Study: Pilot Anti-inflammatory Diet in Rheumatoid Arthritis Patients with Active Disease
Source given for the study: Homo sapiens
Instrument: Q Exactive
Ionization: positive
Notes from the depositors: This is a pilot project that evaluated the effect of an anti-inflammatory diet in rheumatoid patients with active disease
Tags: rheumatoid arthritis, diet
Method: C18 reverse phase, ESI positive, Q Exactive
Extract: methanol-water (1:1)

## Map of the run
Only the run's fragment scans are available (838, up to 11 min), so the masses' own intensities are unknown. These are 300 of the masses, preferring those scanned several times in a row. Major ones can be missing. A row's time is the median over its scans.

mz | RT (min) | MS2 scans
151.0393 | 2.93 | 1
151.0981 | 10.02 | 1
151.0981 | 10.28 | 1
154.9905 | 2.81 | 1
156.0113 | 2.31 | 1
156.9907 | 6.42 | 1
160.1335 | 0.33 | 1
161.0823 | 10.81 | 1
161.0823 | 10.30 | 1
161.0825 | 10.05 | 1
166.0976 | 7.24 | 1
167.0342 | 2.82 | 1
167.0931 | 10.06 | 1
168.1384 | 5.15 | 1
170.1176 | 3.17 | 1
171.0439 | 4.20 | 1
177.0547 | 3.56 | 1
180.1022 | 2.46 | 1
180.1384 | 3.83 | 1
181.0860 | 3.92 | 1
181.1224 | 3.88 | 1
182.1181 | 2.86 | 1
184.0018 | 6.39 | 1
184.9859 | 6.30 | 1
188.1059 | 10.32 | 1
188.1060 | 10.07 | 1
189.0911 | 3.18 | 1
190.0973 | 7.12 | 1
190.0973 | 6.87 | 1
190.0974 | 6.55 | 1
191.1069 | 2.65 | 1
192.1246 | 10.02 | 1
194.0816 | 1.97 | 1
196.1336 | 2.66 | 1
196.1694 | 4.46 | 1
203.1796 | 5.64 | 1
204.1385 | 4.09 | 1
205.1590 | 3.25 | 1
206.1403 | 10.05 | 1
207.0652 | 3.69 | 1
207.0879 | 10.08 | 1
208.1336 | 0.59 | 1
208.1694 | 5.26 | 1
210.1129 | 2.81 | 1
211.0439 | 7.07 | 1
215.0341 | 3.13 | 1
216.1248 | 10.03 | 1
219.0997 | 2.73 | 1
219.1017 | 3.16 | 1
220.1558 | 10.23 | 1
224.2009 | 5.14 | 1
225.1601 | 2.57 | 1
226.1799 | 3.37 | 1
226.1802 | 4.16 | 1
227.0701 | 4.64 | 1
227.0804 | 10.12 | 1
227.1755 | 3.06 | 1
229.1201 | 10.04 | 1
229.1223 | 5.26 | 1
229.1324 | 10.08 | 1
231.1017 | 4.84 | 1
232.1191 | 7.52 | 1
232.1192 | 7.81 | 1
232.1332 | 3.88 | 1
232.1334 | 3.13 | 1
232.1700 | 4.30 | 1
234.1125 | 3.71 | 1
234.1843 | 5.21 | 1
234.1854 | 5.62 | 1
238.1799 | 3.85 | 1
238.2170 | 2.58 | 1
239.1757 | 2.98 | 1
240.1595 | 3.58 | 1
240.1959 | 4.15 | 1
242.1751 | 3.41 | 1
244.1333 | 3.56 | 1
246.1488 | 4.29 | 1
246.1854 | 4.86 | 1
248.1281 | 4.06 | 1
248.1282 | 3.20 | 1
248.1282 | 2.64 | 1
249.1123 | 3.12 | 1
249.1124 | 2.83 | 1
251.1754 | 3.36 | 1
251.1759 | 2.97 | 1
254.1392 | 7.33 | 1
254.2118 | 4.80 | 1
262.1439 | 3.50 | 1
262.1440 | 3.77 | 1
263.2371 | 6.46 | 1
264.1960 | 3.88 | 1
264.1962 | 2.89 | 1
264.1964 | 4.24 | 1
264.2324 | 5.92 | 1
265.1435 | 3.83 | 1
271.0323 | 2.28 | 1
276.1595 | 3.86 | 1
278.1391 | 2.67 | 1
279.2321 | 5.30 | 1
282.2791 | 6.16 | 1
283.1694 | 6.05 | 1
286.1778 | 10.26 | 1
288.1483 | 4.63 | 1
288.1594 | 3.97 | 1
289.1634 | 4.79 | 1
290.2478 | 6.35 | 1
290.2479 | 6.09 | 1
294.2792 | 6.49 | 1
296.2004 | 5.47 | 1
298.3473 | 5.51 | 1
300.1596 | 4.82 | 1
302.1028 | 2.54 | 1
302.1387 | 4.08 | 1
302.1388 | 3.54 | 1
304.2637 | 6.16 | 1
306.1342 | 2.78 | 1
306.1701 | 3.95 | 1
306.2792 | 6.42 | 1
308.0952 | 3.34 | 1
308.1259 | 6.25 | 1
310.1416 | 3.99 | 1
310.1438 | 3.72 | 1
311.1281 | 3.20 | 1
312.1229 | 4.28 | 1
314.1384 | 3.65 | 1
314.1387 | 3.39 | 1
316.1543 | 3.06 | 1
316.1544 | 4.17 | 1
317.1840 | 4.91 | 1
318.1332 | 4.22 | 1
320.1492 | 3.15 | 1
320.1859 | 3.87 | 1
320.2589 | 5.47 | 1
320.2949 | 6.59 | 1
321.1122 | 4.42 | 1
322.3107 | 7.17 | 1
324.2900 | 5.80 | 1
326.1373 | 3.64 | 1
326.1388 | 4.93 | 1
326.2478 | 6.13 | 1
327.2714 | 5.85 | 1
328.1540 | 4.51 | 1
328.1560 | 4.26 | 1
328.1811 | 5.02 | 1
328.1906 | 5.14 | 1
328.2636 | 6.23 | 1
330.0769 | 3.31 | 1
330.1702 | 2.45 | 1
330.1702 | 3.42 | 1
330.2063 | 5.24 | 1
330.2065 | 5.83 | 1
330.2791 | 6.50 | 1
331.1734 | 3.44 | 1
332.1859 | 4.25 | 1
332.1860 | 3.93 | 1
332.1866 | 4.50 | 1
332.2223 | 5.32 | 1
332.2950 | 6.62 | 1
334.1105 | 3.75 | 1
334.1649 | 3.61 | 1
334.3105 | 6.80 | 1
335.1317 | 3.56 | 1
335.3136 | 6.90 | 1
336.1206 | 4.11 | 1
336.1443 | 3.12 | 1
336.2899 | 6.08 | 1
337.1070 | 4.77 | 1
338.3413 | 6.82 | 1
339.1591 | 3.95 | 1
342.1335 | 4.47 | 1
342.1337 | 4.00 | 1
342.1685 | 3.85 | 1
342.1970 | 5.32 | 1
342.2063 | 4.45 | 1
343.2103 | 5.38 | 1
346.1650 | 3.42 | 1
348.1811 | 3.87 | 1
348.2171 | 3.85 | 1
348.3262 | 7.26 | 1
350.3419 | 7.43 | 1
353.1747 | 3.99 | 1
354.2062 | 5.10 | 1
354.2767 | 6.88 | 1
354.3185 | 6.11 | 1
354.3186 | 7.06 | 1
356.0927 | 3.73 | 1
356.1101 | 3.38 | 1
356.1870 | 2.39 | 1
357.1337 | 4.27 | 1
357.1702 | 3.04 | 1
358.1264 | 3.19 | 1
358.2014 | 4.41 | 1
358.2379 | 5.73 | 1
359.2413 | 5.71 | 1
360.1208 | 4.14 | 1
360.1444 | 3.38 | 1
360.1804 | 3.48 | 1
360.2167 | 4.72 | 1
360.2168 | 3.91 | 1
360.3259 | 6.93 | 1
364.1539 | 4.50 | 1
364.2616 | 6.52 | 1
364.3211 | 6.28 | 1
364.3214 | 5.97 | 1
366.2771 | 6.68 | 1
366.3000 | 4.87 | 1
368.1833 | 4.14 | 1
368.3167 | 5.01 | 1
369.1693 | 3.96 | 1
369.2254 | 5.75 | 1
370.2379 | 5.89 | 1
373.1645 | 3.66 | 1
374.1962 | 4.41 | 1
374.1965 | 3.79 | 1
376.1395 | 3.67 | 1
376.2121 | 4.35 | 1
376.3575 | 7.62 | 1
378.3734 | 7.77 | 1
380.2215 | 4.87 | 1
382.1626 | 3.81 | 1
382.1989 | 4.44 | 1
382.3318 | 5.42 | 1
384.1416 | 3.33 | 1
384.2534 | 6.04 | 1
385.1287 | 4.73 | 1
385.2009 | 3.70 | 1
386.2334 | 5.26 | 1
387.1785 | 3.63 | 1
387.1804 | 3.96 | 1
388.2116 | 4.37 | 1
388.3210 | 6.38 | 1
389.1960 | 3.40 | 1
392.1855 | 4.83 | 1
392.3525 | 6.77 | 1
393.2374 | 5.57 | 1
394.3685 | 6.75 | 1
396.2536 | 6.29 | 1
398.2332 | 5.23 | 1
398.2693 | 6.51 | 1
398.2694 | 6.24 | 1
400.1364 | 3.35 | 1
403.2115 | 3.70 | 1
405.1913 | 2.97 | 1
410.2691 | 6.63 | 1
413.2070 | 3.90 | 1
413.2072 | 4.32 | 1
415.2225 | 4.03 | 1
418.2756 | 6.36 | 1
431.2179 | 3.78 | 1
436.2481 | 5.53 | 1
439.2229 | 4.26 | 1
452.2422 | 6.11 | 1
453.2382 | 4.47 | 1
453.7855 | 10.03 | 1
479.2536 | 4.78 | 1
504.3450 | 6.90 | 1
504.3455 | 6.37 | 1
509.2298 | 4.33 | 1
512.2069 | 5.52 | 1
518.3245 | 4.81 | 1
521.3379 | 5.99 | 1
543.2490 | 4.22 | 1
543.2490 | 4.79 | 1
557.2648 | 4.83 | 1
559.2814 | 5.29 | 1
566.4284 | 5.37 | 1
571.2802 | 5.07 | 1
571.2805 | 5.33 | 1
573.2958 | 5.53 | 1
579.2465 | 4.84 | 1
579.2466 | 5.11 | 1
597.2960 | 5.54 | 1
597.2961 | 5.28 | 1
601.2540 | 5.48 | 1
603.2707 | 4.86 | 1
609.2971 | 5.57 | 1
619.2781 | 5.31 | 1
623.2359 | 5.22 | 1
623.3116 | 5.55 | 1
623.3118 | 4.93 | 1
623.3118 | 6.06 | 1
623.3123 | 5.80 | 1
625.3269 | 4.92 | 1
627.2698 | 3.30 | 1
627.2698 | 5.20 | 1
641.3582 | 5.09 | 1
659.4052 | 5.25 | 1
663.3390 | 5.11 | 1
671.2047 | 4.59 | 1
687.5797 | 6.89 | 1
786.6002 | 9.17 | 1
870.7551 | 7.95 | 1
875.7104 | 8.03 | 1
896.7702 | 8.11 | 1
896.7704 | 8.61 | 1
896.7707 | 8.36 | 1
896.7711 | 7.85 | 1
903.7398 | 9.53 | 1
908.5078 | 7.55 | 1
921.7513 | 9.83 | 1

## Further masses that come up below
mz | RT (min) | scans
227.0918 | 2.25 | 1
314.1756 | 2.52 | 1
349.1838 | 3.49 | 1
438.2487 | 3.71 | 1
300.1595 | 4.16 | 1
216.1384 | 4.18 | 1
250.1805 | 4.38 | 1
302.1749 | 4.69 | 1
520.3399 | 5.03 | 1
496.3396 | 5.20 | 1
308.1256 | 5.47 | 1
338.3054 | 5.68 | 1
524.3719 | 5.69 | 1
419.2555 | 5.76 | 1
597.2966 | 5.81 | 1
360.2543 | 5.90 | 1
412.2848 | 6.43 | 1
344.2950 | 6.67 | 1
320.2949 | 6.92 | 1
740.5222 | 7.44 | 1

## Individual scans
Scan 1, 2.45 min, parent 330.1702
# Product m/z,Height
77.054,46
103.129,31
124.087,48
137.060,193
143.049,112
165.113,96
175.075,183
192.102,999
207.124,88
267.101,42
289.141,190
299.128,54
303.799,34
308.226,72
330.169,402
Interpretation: Tentative: Reticuline (C19H23NO4, [M+H]+), COc1ccc(CC2c3cc(O)c(OC)cc3CCN2C)cc1O, or a close isomer.
Peak assignments:
- 330.169: C19H24NO4+ precursor
- 299.128: C18H19O4+ loss of CH5N
- 267.101: C17H15O3+
- 192.102: C11H14NO2+
- 175.075: C11H11O2+
- 143.049: C10H7O+
- 137.060: C8H9O2+

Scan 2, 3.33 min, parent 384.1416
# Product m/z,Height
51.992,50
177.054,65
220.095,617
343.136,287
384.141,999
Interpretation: Tentatively COc1c2c(cc3c1C(CC(=O)C1(C)CCOC1=O)N(C)CC3)OCO2 (C19H23NO6, [M+Na]+). Confidence 0.55.
Possible structures for C19H23NO6 [M+Na]+ (probability):
- COc1c2c(cc3c1C(CC(=O)C1(C)CCOC1=O)N(C)CC3)OCO2, p=0.55
- other, p=0.45
Peak assignments:
- 384.141: C19H23NNaO6+ precursor
- 220.095: C10H15NNaO3+
- 177.054: C10H9O3+

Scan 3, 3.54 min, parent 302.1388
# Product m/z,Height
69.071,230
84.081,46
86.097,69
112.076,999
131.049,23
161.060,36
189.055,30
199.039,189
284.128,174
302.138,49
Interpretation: [M+H]+ of C17H19NO4; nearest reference O=C(C1OC1C=Cc1ccc2c(c1)OCO2)N1CCCCC1, or a close isomer.
Peak assignments:
- 302.138: C17H20NO4+ precursor
- 284.128: C17H18NO3+ loss of H2O
- 199.039: C12H7O3+
- 189.055: C11H9O3+
- 161.060: C10H9O2+
- 131.049: C9H7O+
- 112.076: C6H10NO+
- 86.097: C5H12N+
- 84.081: C5H10N+

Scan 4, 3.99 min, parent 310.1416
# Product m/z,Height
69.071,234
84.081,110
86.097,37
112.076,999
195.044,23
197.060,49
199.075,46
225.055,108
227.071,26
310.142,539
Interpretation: Tentatively Feruperin, COc1cc(C=CC=CC(=O)N2CCCCC2)ccc1O (C17H21NO3, [M+Na]+). Confidence 0.56. Likely class: Phenols. Another ion of the same compound would help confirm this.
Peak assignments:
- 310.142: C17H21NNaO3+ precursor
- 199.075: C13H11O2+
- 197.060: C13H9O2+
- 112.076: C6H10NO+
- 84.081: C5H10N+
- 69.071: C5H9+

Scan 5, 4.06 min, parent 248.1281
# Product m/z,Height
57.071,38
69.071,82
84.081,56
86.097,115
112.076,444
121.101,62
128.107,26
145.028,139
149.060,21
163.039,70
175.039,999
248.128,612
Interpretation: Likely Fagaramide, CC(C)CNC(=O)C=Cc1ccc2c(c1)OCO2 (C14H17NO3, [M+H]+). Confidence 0.76. Likely class: Benzodioxoles.
Possible structures for C14H17NO3 [M+H]+ (probability):
- Fagaramide, CC(C)CNC(=O)C=Cc1ccc2c(c1)OCO2, p=0.76
- 3-(1,3-benzodioxol-5-yl)-N-butylprop-2-enamide, CCCCNC(=O)C=Cc1ccc2c(c1)OCO2, p=0.04
- other, p=0.20
Peak assignments:
- 248.128: C14H18NO3+ precursor
- 175.039: C10H7O3+ loss of C4H11N
- 163.039: C9H7O3+ caffeoyl acylium
- 145.028: C9H5O2+
- 121.101: C9H13+
- 112.076: C6H10NO+
- 86.097: C5H12N+
- 84.081: C5H10N+
- 69.071: C5H9+

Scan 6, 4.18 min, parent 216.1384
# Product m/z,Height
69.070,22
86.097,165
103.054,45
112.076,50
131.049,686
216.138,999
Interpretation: Tentatively N-Cinnamoylpiperidine, O=C(C=Cc1ccccc1)N1CCCCC1 (C14H17NO, [M+H]+). Confidence 0.53. Likely class: Cinnamic acids and derivatives.
Possible structures for C14H17NO [M+H]+ (probability):
- N-Cinnamoylpiperidine, O=C(C=Cc1ccccc1)N1CCCCC1, p=0.53
- other, p=0.47
Peak assignments:
- 216.138: C14H18NO+ precursor
- 131.049: C9H7O+ loss of C5H11N
- 112.076: C6H10NO+
- 103.054: C8H7+
- 86.097: C5H12N+

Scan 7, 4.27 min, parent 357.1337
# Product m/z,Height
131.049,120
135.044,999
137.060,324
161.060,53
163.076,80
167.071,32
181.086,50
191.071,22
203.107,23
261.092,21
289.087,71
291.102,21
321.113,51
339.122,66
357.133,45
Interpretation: Tentatively Haplomyrfolin, COc1cc(CC2COC(=O)C2Cc2ccc3c(c2)OCO3)ccc1O or a related isomer (C20H20O6, [M+H]+). Confidence 0.52. Likely class: Furanoid lignans.
Possible structures for C20H20O6 [M+H]+ (probability):
- Haplomyrfolin, COc1cc(CC2COC(=O)C2Cc2ccc3c(c2)OCO3)ccc1O, p=0.28
- Pluviatolide, COc1cc(CC2C(=O)OCC2Cc2ccc3c(c2)OCO3)ccc1O, p=0.04
- other, p=0.68
Peak assignments:
- 357.133: C20H21O6+ precursor
- 321.113: C20H17O4+ loss of 2 H2O
- 289.087: C19H13O3+
- 181.086: C10H13O3+
- 163.076: C10H11O2+
- 161.060: C10H9O2+
- 137.060: C8H9O2+
- 135.044: C8H7O2+
- 131.049: C9H7O+

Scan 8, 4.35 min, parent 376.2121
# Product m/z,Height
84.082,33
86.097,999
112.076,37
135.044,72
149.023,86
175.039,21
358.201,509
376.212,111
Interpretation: Tentatively O=C(C=CCCCCC(O)C(O)c1ccc2c(c1)OCO2)N1CCCCC1 (C21H29NO5, [M+H]+). Confidence 0.53. Likely class: Benzodioxoles.
Possible structures for C21H29NO5 [M+H]+ (probability):
- O=C(C=CCCCCC(O)C(O)c1ccc2c(c1)OCO2)N1CCCCC1, p=0.53
- other, p=0.47
Peak assignments:
- 376.212: C21H30NO5+ precursor
- 358.201: C21H28NO4+ loss of H2O
- 149.023: C8H5O3+
- 135.044: C8H7O2+
- 86.097: C5H12N+

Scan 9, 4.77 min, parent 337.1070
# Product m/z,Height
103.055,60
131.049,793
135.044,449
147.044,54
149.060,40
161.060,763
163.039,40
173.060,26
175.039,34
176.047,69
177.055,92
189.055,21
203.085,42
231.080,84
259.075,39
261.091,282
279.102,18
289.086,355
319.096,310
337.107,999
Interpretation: Tentatively Hinokinin, O=C1OCC(Cc2ccc3c(c2)OCO3)C1Cc1ccc2c(c1)OCO2 (C20H18O6, [M+H-H2O]+). Confidence 0.63. Likely class: Furanoid lignans.
Possible structures for C20H18O6 [M+H-H2O]+ (probability):
- Hinokinin, O=C1OCC(Cc2ccc3c(c2)OCO3)C1Cc1ccc2c(c1)OCO2, p=0.63
- other, p=0.37
Peak assignments:
- 337.107: C20H17O5+ precursor
- 319.096: C20H15O4+ loss of H2O
- 289.086: C19H13O3+ loss of CH4O2
- 261.091: C18H13O2+ loss of C2H4O3
- 259.075: C18H11O2+ loss of C2H6O3
- 231.080: C17H11O+
- 203.085: C16H11+
- 177.055: C10H9O3+
- 175.039: C10H7O3+
- 163.039: C9H7O3+
- 161.060: C10H9O2+
- 149.060: C9H9O2+
- 147.044: C9H7O2+
- 135.044: C8H7O2+
- 131.049: C9H7O+
- 103.055: C8H7+

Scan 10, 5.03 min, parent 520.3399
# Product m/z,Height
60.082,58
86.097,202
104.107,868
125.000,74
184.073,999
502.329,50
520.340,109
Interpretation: Level 3: LPC 18:2 | C26H50NO7P | [M+H]+.
Peak assignments:
- 520.340: C26H51NO7P+ precursor
- 502.329: C26H49NO6P+ loss of H2O
- 184.073: C5H15NO4P+
- 125.000: C2H6O4P+
- 104.107: C5H14NO+
- 86.097: C5H12N+
- 60.082: C3H10N+

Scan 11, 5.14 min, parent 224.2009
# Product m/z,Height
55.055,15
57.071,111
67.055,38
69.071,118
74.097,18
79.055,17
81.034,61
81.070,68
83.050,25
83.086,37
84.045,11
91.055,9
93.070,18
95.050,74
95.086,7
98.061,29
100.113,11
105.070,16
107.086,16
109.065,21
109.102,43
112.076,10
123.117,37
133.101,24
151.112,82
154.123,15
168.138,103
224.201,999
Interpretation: Neutral formula C14H25NO ([M+H]+); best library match Pellitorine, SMILES C(C)CCCC=CC=CC(=O)NCC(C)C. Belongs to Lipids and lipid-like molecules > Fatty Acyls.
Peak assignments:
- 224.201: C14H26NO+ precursor
- 168.138: C10H18NO+ loss of C4H8
- 154.123: C9H16NO+ loss of C5H10
- 151.112: C10H15O+ loss of C4H11N
- 123.117: C9H15+
- 109.102: C8H13+
- 109.065: C7H9O+
- 98.061: C5H8NO+
- 95.050: C6H7O+
- 93.070: C7H9+
- 84.045: C4H6NO+
- 83.086: C6H11+
- 83.050: C5H7O+
- 81.070: C6H9+
- 81.034: C5H5O+
- 79.055: C6H7+
- 74.097: C4H12N+
- 69.071: C5H9+
- 67.055: C5H7+
- 57.071: C4H9+
- 55.055: C4H7+

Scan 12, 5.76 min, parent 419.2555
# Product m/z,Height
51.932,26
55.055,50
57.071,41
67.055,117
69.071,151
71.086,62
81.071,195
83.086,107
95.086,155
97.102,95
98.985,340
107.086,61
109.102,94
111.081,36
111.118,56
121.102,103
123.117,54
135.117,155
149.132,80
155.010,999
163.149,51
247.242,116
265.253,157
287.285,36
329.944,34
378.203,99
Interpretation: Tentatively CPA(18:1(9Z)/0:0), CCCCCCCCC=CCCCCCCCC(=O)OCC1COP(=O)(O)O1 or a related isomer (C21H39O6P, [M+H]+). Confidence 0.50. Likely class: Glycerophospholipids.
Peak assignments:
- 265.253: C18H33O+
- 247.242: C18H31+
- 163.149: C12H19+
- 155.010: C3H8O5P+
- 149.132: C11H17+
- 135.117: C10H15+
- 123.117: C9H15+
- 121.102: C9H13+
- 111.118: C8H15+
- 109.102: C8H13+
- 107.086: C8H11+
- 98.985: H4O4P+
- 97.102: C7H13+
- 95.086: C7H11+
- 83.086: C6H11+
- 81.071: C6H9+
- 71.086: C5H11+
- 69.071: C5H9+
- 67.055: C5H7+
- 57.071: C4H9+
- 55.055: C4H7+

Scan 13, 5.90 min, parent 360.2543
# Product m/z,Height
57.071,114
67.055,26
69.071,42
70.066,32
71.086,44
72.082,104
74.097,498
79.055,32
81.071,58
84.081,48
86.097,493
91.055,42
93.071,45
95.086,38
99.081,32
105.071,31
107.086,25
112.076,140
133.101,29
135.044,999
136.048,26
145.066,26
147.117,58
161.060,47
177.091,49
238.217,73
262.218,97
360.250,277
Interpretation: Tentatively CC(C)CNC(=O)CCCCCCCCC=Cc1ccc2c(c1)OCO2 or a related isomer (C22H33NO3, [M+H]+). Confidence 0.63. Likely class: Benzodioxoles.
Peak assignments:
- 360.250: C22H34NO3+ precursor
- 262.218: C17H28NO+ loss of C5H6O2
- 238.217: C15H28NO+
- 177.091: C11H13O2+
- 161.060: C10H9O2+
- 147.117: C11H15+
- 135.044: C8H7O2+
- 112.076: C6H10NO+
- 93.071: C7H9+
- 91.055: C7H7+
- 86.097: C5H12N+
- 84.081: C5H10N+
- 81.071: C6H9+
- 74.097: C4H12N+
- 72.082: C4H10N+
- 71.086: C5H11+
- 69.071: C5H9+
- 57.071: C4H9+

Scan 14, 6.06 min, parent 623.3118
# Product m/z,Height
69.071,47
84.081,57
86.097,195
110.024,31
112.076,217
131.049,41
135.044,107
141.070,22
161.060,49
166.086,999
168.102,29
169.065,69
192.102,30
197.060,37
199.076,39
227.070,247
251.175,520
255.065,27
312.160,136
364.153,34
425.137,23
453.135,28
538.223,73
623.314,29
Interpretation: Likely O=C(C1C(C=CC=Cc2ccc3c(c2)OCO3)C(C=CC=Cc2ccc3c(c2)OCO3)C1C(=O)N1CCCCC1)N1CCCCC1 (C38H42N2O6, [M+H]+). Confidence 0.74. Likely class: Benzodioxoles.
Possible structures for C38H42N2O6 [M+H]+ (probability):
- O=C(C1C(C=CC=Cc2ccc3c(c2)OCO3)C(C=CC=Cc2ccc3c(c2)OCO3)C1C(=O)N1CCCCC1)N1CCCCC1, p=0.74
- other, p=0.26
Peak assignments:
- 623.314: C38H43N2O6+ precursor
- 538.223: C33H32NO6+ loss of C5H11N
- 312.160: C19H22NO3+
- 251.175: C14H23N2O2+
- 227.070: C14H11O3+
- 169.065: C12H9O+
- 166.086: C9H12NO2+
- 161.060: C10H9O2+
- 135.044: C8H7O2+
- 131.049: C9H7O+
- 112.076: C6H10NO+
- 86.097: C5H12N+
- 84.081: C5H10N+ tetrahydropyridinium (piperidine type)
- 69.071: C5H9+

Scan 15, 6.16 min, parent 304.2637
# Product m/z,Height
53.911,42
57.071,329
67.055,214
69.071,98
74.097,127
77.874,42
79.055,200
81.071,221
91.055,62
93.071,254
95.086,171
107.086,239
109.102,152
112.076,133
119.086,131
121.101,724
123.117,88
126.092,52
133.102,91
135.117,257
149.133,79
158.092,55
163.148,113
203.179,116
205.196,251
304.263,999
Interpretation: A weak lead: FA 16:4 amide of isobutylamine, C20H33NO, [M+H]+. Confidence 0.56.
Peak assignments:
- 304.263: C20H34NO+ precursor
- 205.196: C15H25+ loss of C5H9NO
- 203.179: C15H23+
- 163.148: C12H19+
- 149.133: C11H17+
- 135.117: C10H15+
- 133.102: C10H13+
- 126.092: C7H12NO+
- 123.117: C9H15+
- 121.101: C9H13+
- 119.086: C9H11+
- 112.076: C6H10NO+
- 109.102: C8H13+
- 107.086: C8H11+
- 95.086: C7H11+
- 93.071: C7H9+
- 91.055: C7H7+
- 81.071: C6H9+
- 79.055: C6H7+
- 74.097: C4H12N+
- 69.071: C5H9+
- 67.055: C5H7+
- 57.071: C4H9+

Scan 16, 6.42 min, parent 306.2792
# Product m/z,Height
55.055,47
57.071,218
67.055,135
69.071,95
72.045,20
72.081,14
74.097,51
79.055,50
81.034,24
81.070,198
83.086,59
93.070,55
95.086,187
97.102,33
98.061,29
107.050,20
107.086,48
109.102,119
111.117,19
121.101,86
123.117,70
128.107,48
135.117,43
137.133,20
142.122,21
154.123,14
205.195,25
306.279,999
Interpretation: A weak lead: FA 16:3 amide of isobutylamine, C20H35NO, [M+H]+. Confidence 0.54.
Peak assignments:
- 306.279: C20H36NO+ precursor
- 205.195: C15H25+
- 154.123: C9H16NO+
- 142.122: C8H16NO+
- 137.133: C10H17+
- 135.117: C10H15+
- 128.107: C7H14NO+
- 123.117: C9H15+
- 121.101: C9H13+
- 111.117: C8H15+
- 109.102: C8H13+
- 107.086: C8H11+
- 107.050: C7H7O+
- 98.061: C5H8NO+
- 97.102: C7H13+
- 95.086: C7H11+
- 93.070: C7H9+
- 83.086: C6H11+
- 81.070: C6H9+
- 81.034: C5H5O+
- 79.055: C6H7+
- 74.097: C4H12N+
- 72.081: C4H10N+
- 72.045: C3H6NO+
- 69.071: C5H9+
- 67.055: C5H7+
- 57.071: C4H9+
- 55.055: C4H7+

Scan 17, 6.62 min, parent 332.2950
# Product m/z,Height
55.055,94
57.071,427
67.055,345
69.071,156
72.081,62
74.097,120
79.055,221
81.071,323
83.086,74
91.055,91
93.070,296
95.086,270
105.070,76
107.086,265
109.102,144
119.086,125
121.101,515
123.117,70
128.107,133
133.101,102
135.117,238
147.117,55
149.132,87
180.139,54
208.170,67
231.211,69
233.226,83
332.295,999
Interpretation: A weak lead: FA 18:4 amide of isobutylamine, C22H37NO, [M+H]+. Confidence 0.63.
Peak assignments:
- 332.295: C22H38NO+ precursor
- 233.226: C17H29+ loss of C5H9NO
- 231.211: C17H27+
- 208.170: C13H22NO+
- 180.139: C11H18NO+
- 149.132: C11H17+
- 147.117: C11H15+
- 135.117: C10H15+
- 133.101: C10H13+
- 128.107: C7H14NO+
- 123.117: C9H15+
- 121.101: C9H13+
- 119.086: C9H11+
- 109.102: C8H13+
- 107.086: C8H11+
- 105.070: C8H9+
- 95.086: C7H11+
- 93.070: C7H9+
- 91.055: C7H7+
- 83.086: C6H11+
- 81.071: C6H9+
- 79.055: C6H7+
- 74.097: C4H12N+
- 72.081: C4H10N+
- 69.071: C5H9+
- 67.055: C5H7+
- 57.071: C4H9+
- 55.055: C4H7+

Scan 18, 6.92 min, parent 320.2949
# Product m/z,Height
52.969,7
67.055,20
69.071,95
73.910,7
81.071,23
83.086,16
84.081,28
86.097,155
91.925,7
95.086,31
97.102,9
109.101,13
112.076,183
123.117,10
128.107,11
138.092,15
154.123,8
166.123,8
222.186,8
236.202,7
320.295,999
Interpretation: A weak lead: FA 16:2 amide of piperidine, C21H37NO, [M+H]+. Confidence 0.66.
Peak assignments:
- 320.295: C21H38NO+ precursor
- 222.186: C14H24NO+ loss of C7H14
- 166.123: C10H16NO+
- 154.123: C9H16NO+
- 138.092: C8H12NO+
- 128.107: C7H14NO+
- 123.117: C9H15+
- 112.076: C6H10NO+
- 109.101: C8H13+
- 97.102: C7H13+
- 95.086: C7H11+
- 86.097: C5H12N+
- 84.081: C5H10N+
- 83.086: C6H11+
- 81.071: C6H9+
- 69.071: C5H9+
- 67.055: C5H7+

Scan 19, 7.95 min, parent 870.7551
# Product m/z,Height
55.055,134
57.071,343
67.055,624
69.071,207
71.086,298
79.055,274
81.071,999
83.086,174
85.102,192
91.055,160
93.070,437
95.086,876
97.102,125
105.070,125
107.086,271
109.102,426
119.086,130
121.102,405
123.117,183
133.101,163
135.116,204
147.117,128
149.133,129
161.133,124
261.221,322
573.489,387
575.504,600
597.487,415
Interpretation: triacylglycerol; TG 52:5; C55H96O6; [M+NH4]+.
Peak assignments:
- 597.487: C39H65O4+
- 575.504: C37H67O4+
- 573.489: C37H65O4+
- 161.133: C12H17+
- 149.133: C11H17+
- 147.117: C11H15+
- 135.116: C10H15+
- 133.101: C10H13+
- 123.117: C9H15+
- 121.102: C9H13+
- 119.086: C9H11+
- 109.102: C8H13+
- 107.086: C8H11+
- 105.070: C8H9+
- 97.102: C7H13+
- 95.086: C7H11+
- 93.070: C7H9+
- 91.055: C7H7+
- 85.102: C6H13+
- 83.086: C6H11+
- 81.071: C6H9+
- 79.055: C6H7+
- 71.086: C5H11+
- 69.071: C5H9+
- 67.055: C5H7+
- 57.071: C4H9+
- 55.055: C4H7+

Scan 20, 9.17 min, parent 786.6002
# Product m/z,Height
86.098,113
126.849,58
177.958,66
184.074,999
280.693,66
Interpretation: PC 36:2, C44H84NO8P, [M+H]+; phosphatidylcholine by its class-specific fragments.
Peak assignments:
- 184.074: C5H15NO4P+

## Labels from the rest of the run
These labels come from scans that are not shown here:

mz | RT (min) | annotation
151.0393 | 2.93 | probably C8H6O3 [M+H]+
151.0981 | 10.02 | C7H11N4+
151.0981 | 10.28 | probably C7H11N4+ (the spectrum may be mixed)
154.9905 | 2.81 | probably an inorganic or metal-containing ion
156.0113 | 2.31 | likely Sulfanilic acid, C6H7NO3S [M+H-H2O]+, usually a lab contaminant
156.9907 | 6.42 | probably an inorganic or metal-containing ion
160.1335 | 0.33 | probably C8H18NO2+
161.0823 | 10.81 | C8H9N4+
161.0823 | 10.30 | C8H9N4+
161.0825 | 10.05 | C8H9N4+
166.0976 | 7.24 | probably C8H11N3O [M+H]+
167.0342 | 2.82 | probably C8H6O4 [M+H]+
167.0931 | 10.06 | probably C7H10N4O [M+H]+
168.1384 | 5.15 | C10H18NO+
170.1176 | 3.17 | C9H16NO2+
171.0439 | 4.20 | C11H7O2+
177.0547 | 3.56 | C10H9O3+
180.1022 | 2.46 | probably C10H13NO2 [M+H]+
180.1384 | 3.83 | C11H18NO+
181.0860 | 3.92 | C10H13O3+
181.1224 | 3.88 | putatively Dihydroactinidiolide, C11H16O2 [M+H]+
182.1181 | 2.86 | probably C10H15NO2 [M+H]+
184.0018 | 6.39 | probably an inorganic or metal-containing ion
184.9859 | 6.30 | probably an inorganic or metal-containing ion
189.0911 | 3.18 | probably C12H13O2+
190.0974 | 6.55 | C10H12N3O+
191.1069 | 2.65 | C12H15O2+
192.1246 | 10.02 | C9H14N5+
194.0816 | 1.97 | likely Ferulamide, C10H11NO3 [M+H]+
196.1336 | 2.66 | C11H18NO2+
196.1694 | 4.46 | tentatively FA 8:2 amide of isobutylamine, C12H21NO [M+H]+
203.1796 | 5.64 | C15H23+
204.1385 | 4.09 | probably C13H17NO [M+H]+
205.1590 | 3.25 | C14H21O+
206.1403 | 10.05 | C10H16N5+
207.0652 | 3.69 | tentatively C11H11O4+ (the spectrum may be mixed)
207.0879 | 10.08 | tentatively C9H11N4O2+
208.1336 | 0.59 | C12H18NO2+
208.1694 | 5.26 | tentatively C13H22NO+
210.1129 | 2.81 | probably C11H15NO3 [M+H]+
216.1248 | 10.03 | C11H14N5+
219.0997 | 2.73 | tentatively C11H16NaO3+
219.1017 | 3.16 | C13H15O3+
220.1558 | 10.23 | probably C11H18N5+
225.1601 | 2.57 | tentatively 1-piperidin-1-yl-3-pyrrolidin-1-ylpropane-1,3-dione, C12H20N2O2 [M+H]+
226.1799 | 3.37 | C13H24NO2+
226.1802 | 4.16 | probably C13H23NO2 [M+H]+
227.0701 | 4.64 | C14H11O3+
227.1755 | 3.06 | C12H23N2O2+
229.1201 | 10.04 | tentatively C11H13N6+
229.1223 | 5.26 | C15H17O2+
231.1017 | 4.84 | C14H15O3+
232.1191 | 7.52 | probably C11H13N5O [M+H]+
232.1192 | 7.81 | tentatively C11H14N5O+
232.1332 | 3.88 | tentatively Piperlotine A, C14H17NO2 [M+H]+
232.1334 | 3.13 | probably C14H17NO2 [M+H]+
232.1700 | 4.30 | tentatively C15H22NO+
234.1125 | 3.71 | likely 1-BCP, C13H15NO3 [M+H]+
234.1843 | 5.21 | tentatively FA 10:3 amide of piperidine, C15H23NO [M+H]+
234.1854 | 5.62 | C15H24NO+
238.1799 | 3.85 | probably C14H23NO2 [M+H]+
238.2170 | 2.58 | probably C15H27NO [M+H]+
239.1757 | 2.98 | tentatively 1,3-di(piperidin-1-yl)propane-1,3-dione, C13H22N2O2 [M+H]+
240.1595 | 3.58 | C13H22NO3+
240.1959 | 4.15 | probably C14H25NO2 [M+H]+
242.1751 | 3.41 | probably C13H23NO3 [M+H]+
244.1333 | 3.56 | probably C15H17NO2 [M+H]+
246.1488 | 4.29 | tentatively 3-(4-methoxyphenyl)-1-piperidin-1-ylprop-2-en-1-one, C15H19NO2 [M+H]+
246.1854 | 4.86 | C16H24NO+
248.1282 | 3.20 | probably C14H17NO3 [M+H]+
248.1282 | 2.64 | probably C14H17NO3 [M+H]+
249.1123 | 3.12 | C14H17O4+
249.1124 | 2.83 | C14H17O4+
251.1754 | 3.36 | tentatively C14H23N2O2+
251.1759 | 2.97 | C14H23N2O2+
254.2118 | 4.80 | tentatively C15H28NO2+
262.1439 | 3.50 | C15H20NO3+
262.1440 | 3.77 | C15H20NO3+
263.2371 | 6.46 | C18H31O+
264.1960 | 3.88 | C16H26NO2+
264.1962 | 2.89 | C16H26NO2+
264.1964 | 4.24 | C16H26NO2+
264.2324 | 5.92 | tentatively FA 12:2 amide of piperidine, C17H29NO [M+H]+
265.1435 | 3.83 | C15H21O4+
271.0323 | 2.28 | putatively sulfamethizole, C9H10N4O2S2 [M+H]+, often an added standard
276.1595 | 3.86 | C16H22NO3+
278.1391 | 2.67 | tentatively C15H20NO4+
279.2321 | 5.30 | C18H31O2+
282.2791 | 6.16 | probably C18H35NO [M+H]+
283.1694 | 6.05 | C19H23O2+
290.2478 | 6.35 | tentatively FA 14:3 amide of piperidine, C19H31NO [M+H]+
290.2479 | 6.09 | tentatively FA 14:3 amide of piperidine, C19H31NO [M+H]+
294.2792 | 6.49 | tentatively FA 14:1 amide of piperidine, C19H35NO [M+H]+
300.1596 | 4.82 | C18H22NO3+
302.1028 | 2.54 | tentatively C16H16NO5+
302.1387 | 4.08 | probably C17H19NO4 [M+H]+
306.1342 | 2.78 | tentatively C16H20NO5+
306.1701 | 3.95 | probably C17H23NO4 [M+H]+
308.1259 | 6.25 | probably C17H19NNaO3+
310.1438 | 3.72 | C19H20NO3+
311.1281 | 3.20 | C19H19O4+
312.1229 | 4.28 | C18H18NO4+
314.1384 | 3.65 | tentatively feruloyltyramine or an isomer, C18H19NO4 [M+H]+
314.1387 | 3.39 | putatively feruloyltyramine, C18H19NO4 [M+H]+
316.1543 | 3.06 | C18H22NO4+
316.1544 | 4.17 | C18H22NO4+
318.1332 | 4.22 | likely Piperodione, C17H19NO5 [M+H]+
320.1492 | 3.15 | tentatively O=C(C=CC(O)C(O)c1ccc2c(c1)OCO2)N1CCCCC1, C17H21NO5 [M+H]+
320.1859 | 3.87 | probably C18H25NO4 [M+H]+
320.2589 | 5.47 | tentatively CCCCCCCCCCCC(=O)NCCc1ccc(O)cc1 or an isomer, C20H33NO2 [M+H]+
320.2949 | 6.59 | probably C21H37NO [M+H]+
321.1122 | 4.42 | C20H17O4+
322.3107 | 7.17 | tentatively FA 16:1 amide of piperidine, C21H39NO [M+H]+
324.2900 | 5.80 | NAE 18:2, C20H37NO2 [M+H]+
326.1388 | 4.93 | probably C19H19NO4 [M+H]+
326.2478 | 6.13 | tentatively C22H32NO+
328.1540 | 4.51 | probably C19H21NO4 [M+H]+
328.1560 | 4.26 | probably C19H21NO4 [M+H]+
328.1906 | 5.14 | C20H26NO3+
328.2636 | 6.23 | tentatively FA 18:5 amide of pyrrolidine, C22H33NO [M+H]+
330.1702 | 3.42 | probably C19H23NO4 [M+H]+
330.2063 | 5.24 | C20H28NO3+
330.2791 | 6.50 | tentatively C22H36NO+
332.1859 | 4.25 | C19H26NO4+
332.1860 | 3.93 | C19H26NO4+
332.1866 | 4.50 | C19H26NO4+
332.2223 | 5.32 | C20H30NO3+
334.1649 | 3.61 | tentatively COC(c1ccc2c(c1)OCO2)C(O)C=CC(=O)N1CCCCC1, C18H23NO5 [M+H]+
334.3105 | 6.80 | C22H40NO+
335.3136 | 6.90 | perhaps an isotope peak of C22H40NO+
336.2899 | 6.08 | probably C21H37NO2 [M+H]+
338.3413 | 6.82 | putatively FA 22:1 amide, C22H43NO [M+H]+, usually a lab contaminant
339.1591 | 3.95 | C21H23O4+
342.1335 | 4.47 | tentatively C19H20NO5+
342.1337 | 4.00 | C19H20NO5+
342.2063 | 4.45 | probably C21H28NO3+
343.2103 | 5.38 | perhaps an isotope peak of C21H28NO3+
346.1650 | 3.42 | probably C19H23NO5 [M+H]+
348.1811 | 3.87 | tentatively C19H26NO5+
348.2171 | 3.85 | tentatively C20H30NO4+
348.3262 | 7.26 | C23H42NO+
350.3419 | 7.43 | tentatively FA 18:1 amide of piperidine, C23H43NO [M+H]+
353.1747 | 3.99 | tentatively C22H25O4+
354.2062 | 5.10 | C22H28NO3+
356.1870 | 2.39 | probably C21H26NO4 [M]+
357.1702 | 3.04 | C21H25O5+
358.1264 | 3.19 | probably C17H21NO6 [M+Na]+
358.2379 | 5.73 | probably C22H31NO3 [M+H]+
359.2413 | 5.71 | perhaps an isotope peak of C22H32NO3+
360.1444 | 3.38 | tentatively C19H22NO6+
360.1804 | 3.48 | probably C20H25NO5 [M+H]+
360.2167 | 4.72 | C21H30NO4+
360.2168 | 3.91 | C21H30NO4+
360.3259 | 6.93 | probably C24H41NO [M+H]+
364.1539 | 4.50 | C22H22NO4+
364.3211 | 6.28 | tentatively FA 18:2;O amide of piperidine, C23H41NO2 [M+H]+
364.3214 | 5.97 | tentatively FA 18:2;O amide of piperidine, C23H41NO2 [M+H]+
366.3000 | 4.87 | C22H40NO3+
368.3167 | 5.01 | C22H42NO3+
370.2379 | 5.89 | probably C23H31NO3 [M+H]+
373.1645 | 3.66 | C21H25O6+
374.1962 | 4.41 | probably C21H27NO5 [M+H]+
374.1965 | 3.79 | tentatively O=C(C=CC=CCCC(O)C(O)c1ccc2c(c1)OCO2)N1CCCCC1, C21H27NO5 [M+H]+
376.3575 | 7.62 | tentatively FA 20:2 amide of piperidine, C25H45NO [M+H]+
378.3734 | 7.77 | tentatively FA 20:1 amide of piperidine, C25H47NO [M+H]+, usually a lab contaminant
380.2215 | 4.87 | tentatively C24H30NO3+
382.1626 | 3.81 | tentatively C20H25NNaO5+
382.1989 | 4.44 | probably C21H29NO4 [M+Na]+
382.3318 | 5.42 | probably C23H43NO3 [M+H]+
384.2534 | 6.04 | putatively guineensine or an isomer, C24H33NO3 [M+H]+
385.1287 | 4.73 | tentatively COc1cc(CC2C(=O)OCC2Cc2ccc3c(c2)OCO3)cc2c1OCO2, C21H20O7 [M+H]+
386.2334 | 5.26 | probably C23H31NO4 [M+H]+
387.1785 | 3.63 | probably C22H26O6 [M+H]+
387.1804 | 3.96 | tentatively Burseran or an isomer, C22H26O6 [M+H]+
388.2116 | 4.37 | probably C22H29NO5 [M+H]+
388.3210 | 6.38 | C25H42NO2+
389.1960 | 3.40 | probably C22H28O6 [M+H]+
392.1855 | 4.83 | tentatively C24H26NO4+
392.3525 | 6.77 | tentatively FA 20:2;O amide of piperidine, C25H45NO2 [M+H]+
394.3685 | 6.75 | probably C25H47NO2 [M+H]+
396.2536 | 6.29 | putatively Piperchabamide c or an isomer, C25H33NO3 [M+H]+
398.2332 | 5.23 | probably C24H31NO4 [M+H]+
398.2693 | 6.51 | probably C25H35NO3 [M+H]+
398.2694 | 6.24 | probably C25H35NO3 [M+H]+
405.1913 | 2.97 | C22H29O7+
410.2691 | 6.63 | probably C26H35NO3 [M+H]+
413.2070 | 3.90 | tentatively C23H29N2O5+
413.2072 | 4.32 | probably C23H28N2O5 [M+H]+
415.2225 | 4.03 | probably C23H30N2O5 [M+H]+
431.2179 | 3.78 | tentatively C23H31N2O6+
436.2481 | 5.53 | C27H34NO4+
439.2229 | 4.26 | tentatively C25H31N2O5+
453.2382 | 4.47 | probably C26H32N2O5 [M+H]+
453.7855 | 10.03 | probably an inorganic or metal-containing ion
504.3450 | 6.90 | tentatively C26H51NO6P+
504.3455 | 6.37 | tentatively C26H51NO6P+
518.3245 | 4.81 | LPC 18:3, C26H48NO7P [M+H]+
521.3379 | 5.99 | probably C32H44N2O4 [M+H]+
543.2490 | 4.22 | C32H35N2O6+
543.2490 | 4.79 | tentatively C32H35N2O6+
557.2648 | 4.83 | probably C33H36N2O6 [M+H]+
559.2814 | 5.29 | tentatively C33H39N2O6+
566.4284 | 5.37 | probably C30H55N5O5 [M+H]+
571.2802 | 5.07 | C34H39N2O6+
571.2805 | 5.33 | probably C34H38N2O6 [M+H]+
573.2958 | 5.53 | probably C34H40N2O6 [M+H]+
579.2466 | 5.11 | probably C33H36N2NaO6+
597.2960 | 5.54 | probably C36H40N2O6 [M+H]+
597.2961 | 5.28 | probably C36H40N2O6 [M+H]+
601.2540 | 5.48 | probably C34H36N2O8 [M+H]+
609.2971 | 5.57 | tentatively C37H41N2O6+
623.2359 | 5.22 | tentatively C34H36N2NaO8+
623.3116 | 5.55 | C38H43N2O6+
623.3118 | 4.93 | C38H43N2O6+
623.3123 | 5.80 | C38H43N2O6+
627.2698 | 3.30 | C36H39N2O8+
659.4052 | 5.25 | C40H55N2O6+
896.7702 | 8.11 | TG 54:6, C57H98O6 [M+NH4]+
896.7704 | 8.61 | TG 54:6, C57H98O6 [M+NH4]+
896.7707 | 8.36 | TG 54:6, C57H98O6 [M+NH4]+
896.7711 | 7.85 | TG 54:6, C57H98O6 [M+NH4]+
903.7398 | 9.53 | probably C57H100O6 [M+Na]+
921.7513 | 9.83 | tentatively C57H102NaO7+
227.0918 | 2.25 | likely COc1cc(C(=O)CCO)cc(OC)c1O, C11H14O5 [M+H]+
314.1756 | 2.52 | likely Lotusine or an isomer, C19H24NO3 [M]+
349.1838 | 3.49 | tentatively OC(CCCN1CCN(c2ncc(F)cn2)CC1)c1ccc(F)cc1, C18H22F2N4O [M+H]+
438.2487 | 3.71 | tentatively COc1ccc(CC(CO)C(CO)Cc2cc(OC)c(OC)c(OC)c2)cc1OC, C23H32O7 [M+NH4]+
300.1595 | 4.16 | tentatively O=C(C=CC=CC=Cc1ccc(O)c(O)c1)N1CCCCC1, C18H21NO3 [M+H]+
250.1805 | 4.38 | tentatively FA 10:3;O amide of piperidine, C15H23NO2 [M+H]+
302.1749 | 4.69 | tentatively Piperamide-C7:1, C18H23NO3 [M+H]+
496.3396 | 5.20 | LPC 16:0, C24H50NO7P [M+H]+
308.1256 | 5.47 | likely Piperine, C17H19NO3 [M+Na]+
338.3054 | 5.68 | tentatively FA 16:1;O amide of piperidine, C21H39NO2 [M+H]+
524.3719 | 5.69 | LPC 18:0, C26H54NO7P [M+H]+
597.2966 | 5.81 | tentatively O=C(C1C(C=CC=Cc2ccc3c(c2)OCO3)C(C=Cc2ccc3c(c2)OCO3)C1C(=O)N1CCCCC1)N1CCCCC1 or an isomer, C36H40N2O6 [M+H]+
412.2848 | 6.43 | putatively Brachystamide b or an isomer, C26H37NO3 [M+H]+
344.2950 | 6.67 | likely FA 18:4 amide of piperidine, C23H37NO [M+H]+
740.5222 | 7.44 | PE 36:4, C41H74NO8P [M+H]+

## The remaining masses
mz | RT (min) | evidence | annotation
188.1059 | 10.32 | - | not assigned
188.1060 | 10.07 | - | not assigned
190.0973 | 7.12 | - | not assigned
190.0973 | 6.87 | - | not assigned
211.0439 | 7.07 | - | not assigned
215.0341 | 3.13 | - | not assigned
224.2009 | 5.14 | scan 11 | putatively Pellitorine, C14H25NO [M+H]+
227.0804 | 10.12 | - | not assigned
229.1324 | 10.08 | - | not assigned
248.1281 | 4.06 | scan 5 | likely Fagaramide, C14H17NO3 [M+H]+
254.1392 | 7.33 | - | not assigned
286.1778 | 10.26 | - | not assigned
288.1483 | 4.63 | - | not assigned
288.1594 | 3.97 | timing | probably [M+H]+ of the molecule that gives 310.1416 (tentatively Feruperin)
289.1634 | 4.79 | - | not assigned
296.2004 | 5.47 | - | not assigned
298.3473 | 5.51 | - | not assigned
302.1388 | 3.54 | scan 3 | tentatively O=C(C1OC1C=Cc1ccc2c(c1)OCO2)N1CCCCC1 or an isomer, C17H19NO4 [M+H]+
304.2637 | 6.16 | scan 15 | tentatively FA 16:4 amide of isobutylamine, C20H33NO [M+H]+
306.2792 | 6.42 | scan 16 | tentatively FA 16:3 amide of isobutylamine, C20H35NO [M+H]+
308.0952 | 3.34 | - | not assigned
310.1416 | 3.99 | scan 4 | tentatively Feruperin, C17H21NO3 [M+Na]+
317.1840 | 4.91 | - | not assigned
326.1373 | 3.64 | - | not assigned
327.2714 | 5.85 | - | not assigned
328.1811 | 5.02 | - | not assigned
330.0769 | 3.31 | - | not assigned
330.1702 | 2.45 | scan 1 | tentatively Reticuline or an isomer, C19H23NO4 [M+H]+
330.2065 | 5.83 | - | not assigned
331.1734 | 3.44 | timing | probably [M+H-H2O]+ of the molecule that gives 349.1838 (tentatively OC(CCCN1CCN(c2ncc(F)cn2)CC1)c1ccc(F)cc1)
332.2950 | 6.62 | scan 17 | tentatively FA 18:4 amide of isobutylamine, C22H37NO [M+H]+
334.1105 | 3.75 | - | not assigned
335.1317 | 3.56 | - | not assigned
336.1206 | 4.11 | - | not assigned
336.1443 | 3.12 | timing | probably [M+H]+ of the molecule that gives 358.1264 (C17H21NO6)
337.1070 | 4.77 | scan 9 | tentatively Hinokinin, C20H18O6 [M+H-H2O]+
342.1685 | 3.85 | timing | probably [M+Na]+ of the molecule that gives 320.1859 (C18H25NO4)
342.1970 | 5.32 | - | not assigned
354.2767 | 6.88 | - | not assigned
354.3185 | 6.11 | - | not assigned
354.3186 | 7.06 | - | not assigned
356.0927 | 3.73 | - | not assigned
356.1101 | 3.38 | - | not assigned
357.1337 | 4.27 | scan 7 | tentatively Haplomyrfolin or an isomer, C20H20O6 [M+H]+
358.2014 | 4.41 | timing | probably [M+H-H2O]+ of the molecule that gives 376.2121 (tentatively O=C(C=CCCCCC(O)C(O)c1ccc2c(c1)OCO2)N1CCCCC1)
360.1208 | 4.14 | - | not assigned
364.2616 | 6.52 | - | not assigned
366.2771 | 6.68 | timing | probably [M+Na]+ of the molecule that gives 344.2950 (likely FA 18:4 amide of piperidine)
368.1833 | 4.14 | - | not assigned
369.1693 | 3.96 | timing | probably [M+H-H2O]+ of the molecule that gives 387.1804 (tentatively Burseran or an isomer)
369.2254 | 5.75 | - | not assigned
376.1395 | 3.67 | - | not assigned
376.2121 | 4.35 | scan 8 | tentatively O=C(C=CCCCCC(O)C(O)c1ccc2c(c1)OCO2)N1CCCCC1, C21H29NO5 [M+H]+
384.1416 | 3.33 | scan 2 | tentatively COc1c2c(cc3c1C(CC(=O)C1(C)CCOC1=O)N(C)CC3)OCO2, C19H23NO6 [M+Na]+
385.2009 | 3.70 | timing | probably [M+H-2H2O]+ of the molecule that gives 438.2487 (C23H32O7)
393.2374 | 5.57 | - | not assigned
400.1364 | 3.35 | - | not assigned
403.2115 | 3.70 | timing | probably [M+H-H2O]+ of the molecule that gives 438.2487 (C23H32O7)
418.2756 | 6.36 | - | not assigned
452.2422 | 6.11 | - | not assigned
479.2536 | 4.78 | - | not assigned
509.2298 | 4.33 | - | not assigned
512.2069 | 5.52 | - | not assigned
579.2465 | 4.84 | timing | probably [M+Na]+ of the molecule that gives 557.2648 (C33H36N2O6)
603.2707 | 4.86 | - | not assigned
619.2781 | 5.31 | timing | probably [M+Na]+ of the molecule that gives 597.2961 (C36H40N2O6)
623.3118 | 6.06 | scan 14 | likely O=C(C1C(C=CC=Cc2ccc3c(c2)OCO3)C(C=CC=Cc2ccc3c(c2)OCO3)C1C(=O)N1CCCCC1)N1CCCCC1, C38H42N2O6 [M+H]+
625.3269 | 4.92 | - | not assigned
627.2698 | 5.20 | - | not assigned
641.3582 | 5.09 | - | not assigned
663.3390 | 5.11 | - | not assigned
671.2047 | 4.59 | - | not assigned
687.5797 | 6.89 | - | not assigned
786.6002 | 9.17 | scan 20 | PC 36:2, C44H84NO8P [M+H]+
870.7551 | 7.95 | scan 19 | TG 52:5, C55H96O6 [M+NH4]+
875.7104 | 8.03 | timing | probably [M+Na]+ of the molecule that gives 870.7551 (TG 52:5)
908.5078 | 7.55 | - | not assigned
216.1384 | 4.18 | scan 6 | tentatively N-Cinnamoylpiperidine, C14H17NO [M+H]+
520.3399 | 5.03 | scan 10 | LPC 18:2, C26H50NO7P [M+H]+
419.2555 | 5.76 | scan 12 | tentatively CPA(18:1(9Z)/0:0) or an isomer, C21H39O6P [M+H]+
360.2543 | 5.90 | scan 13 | tentatively CC(C)CNC(=O)CCCCCCCCC=Cc1ccc2c(c1)OCO2 or an isomer, C22H33NO3 [M+H]+
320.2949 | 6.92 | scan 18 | tentatively FA 16:2 amide of piperidine, C21H37NO [M+H]+

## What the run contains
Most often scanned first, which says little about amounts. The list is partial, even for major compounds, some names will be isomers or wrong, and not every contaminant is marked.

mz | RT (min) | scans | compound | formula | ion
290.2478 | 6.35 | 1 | tentatively FA 14:3 amide of piperidine | C19H31NO | [M+H]+
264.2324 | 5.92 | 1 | tentatively FA 12:2 amide of piperidine | C17H29NO | [M+H]+
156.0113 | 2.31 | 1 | likely Sulfanilic acid, usually a lab contaminant | C6H7NO3S | [M+H-H2O]+
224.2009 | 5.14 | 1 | putatively Pellitorine | C14H25NO | [M+H]+
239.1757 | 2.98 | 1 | tentatively 1,3-di(piperidin-1-yl)propane-1,3-dione | C13H22N2O2 | [M+H]+
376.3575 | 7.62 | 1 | tentatively FA 20:2 amide of piperidine | C25H45NO | [M+H]+
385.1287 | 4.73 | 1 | tentatively COc1cc(CC2C(=O)OCC2Cc2ccc3c(c2)OCO3)cc2c1OCO2 | C21H20O7 | [M+H]+
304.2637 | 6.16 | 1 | tentatively FA 16:4 amide of isobutylamine | C20H33NO | [M+H]+
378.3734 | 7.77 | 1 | tentatively FA 20:1 amide of piperidine, usually a lab contaminant | C25H47NO | [M+H]+
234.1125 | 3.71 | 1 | likely 1-BCP | C13H15NO3 | [M+H]+
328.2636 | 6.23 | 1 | tentatively FA 18:5 amide of pyrrolidine | C22H33NO | [M+H]+
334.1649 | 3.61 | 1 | tentatively COC(c1ccc2c(c1)OCO2)C(O)C=CC(=O)N1CCCCC1 | C18H23NO5 | [M+H]+
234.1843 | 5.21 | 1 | tentatively FA 10:3 amide of piperidine | C15H23NO | [M+H]+
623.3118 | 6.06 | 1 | likely O=C(C1C(C=CC=Cc2ccc3c(c2)OCO3)C(C=CC=Cc2ccc3c(c2)OCO3)C1C(=O)N1CCCCC1)N1CCCCC1 | C38H42N2O6 | [M+H]+
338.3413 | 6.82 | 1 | putatively FA 22:1 amide, usually a lab contaminant | C22H43NO | [M+H]+
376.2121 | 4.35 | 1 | tentatively O=C(C=CCCCCC(O)C(O)c1ccc2c(c1)OCO2)N1CCCCC1 | C21H29NO5 | [M+H]+
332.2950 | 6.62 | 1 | tentatively FA 18:4 amide of isobutylamine | C22H37NO | [M+H]+
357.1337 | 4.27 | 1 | tentatively Haplomyrfolin or an isomer | C20H20O6 | [M+H]+
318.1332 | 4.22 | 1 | likely Piperodione | C17H19NO5 | [M+H]+
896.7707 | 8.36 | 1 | TG 54:6 | C57H98O6 | [M+NH4]+
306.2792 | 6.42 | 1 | tentatively FA 16:3 amide of isobutylamine | C20H35NO | [M+H]+
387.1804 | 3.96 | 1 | tentatively Burseran or an isomer | C22H26O6 | [M+H]+
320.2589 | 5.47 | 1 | tentatively CCCCCCCCCCCC(=O)NCCc1ccc(O)cc1 or an isomer | C20H33NO2 | [M+H]+
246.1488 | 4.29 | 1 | tentatively 3-(4-methoxyphenyl)-1-piperidin-1-ylprop-2-en-1-one | C15H19NO2 | [M+H]+
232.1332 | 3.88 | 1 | tentatively Piperlotine A | C14H17NO2 | [M+H]+
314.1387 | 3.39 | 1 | putatively feruloyltyramine | C18H19NO4 | [M+H]+
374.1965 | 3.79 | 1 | tentatively O=C(C=CC=CCCC(O)C(O)c1ccc2c(c1)OCO2)N1CCCCC1 | C21H27NO5 | [M+H]+
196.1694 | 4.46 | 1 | tentatively FA 8:2 amide of isobutylamine | C12H21NO | [M+H]+
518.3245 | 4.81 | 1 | LPC 18:3 | C26H48NO7P | [M+H]+
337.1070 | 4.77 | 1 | tentatively Hinokinin | C20H18O6 | [M+H-H2O]+
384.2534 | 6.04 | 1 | putatively guineensine or an isomer | C24H33NO3 | [M+H]+
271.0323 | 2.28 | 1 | putatively sulfamethizole, often an added standard | C9H10N4O2S2 | [M+H]+
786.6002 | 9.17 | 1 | PC 36:2 | C44H84NO8P | [M+H]+
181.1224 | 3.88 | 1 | putatively Dihydroactinidiolide | C11H16O2 | [M+H]+
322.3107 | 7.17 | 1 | tentatively FA 16:1 amide of piperidine | C21H39NO | [M+H]+
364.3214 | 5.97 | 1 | tentatively FA 18:2;O amide of piperidine | C23H41NO2 | [M+H]+
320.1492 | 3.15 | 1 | tentatively O=C(C=CC(O)C(O)c1ccc2c(c1)OCO2)N1CCCCC1 | C17H21NO5 | [M+H]+
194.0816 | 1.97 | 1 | likely Ferulamide | C10H11NO3 | [M+H]+
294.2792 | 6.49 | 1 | tentatively FA 14:1 amide of piperidine | C19H35NO | [M+H]+
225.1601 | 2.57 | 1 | tentatively 1-piperidin-1-yl-3-pyrrolidin-1-ylpropane-1,3-dione | C12H20N2O2 | [M+H]+
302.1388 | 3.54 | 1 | tentatively O=C(C1OC1C=Cc1ccc2c(c1)OCO2)N1CCCCC1 or an isomer | C17H19NO4 | [M+H]+
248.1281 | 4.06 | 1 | likely Fagaramide | C14H17NO3 | [M+H]+
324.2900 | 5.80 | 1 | NAE 18:2 | C20H37NO2 | [M+H]+
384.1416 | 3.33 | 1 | tentatively COc1c2c(cc3c1C(CC(=O)C1(C)CCOC1=O)N(C)CC3)OCO2 | C19H23NO6 | [M+Na]+
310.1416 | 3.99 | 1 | tentatively Feruperin | C17H21NO3 | [M+Na]+
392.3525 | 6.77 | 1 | tentatively FA 20:2;O amide of piperidine | C25H45NO2 | [M+H]+
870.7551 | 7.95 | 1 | TG 52:5 | C55H96O6 | [M+NH4]+
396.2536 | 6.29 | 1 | putatively Piperchabamide c or an isomer | C25H33NO3 | [M+H]+
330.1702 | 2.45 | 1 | tentatively Reticuline or an isomer | C19H23NO4 | [M+H]+
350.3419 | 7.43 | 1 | tentatively FA 18:1 amide of piperidine | C23H43NO | [M+H]+
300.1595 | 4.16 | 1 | tentatively O=C(C=CC=CC=Cc1ccc(O)c(O)c1)N1CCCCC1 | C18H21NO3 | [M+H]+
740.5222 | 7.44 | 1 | PE 36:4 | C41H74NO8P | [M+H]+
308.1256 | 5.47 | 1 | likely Piperine | C17H19NO3 | [M+Na]+
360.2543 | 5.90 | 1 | tentatively CC(C)CNC(=O)CCCCCCCCC=Cc1ccc2c(c1)OCO2 or an isomer | C22H33NO3 | [M+H]+
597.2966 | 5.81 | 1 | tentatively O=C(C1C(C=CC=Cc2ccc3c(c2)OCO3)C(C=Cc2ccc3c(c2)OCO3)C1C(=O)N1CCCCC1)N1CCCCC1 or an isomer | C36H40N2O6 | [M+H]+
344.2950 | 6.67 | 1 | likely FA 18:4 amide of piperidine | C23H37NO | [M+H]+
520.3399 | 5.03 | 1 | LPC 18:2 | C26H50NO7P | [M+H]+
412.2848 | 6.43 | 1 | putatively Brachystamide b or an isomer | C26H37NO3 | [M+H]+
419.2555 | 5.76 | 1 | tentatively CPA(18:1(9Z)/0:0) or an isomer | C21H39O6P | [M+H]+
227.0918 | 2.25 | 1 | likely COc1cc(C(=O)CCO)cc(OC)c1O | C11H14O5 | [M+H]+
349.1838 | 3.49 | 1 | tentatively OC(CCCN1CCN(c2ncc(F)cn2)CC1)c1ccc(F)cc1 | C18H22F2N4O | [M+H]+
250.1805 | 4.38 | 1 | tentatively FA 10:3;O amide of piperidine | C15H23NO2 | [M+H]+
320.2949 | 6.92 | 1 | tentatively FA 16:2 amide of piperidine | C21H37NO | [M+H]+
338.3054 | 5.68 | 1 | tentatively FA 16:1;O amide of piperidine | C21H39NO2 | [M+H]+
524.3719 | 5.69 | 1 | LPC 18:0 | C26H54NO7P | [M+H]+
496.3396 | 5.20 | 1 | LPC 16:0 | C24H50NO7P | [M+H]+
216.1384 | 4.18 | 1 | tentatively N-Cinnamoylpiperidine | C14H17NO | [M+H]+
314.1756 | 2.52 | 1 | likely Lotusine or an isomer | C19H24NO3 | [M]+
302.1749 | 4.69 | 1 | tentatively Piperamide-C7:1 | C18H23NO3 | [M+H]+
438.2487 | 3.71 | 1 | tentatively COc1ccc(CC(CO)C(CO)Cc2cc(OC)c(OC)c(OC)c2)cc1OC | C23H32O7 | [M+NH4]+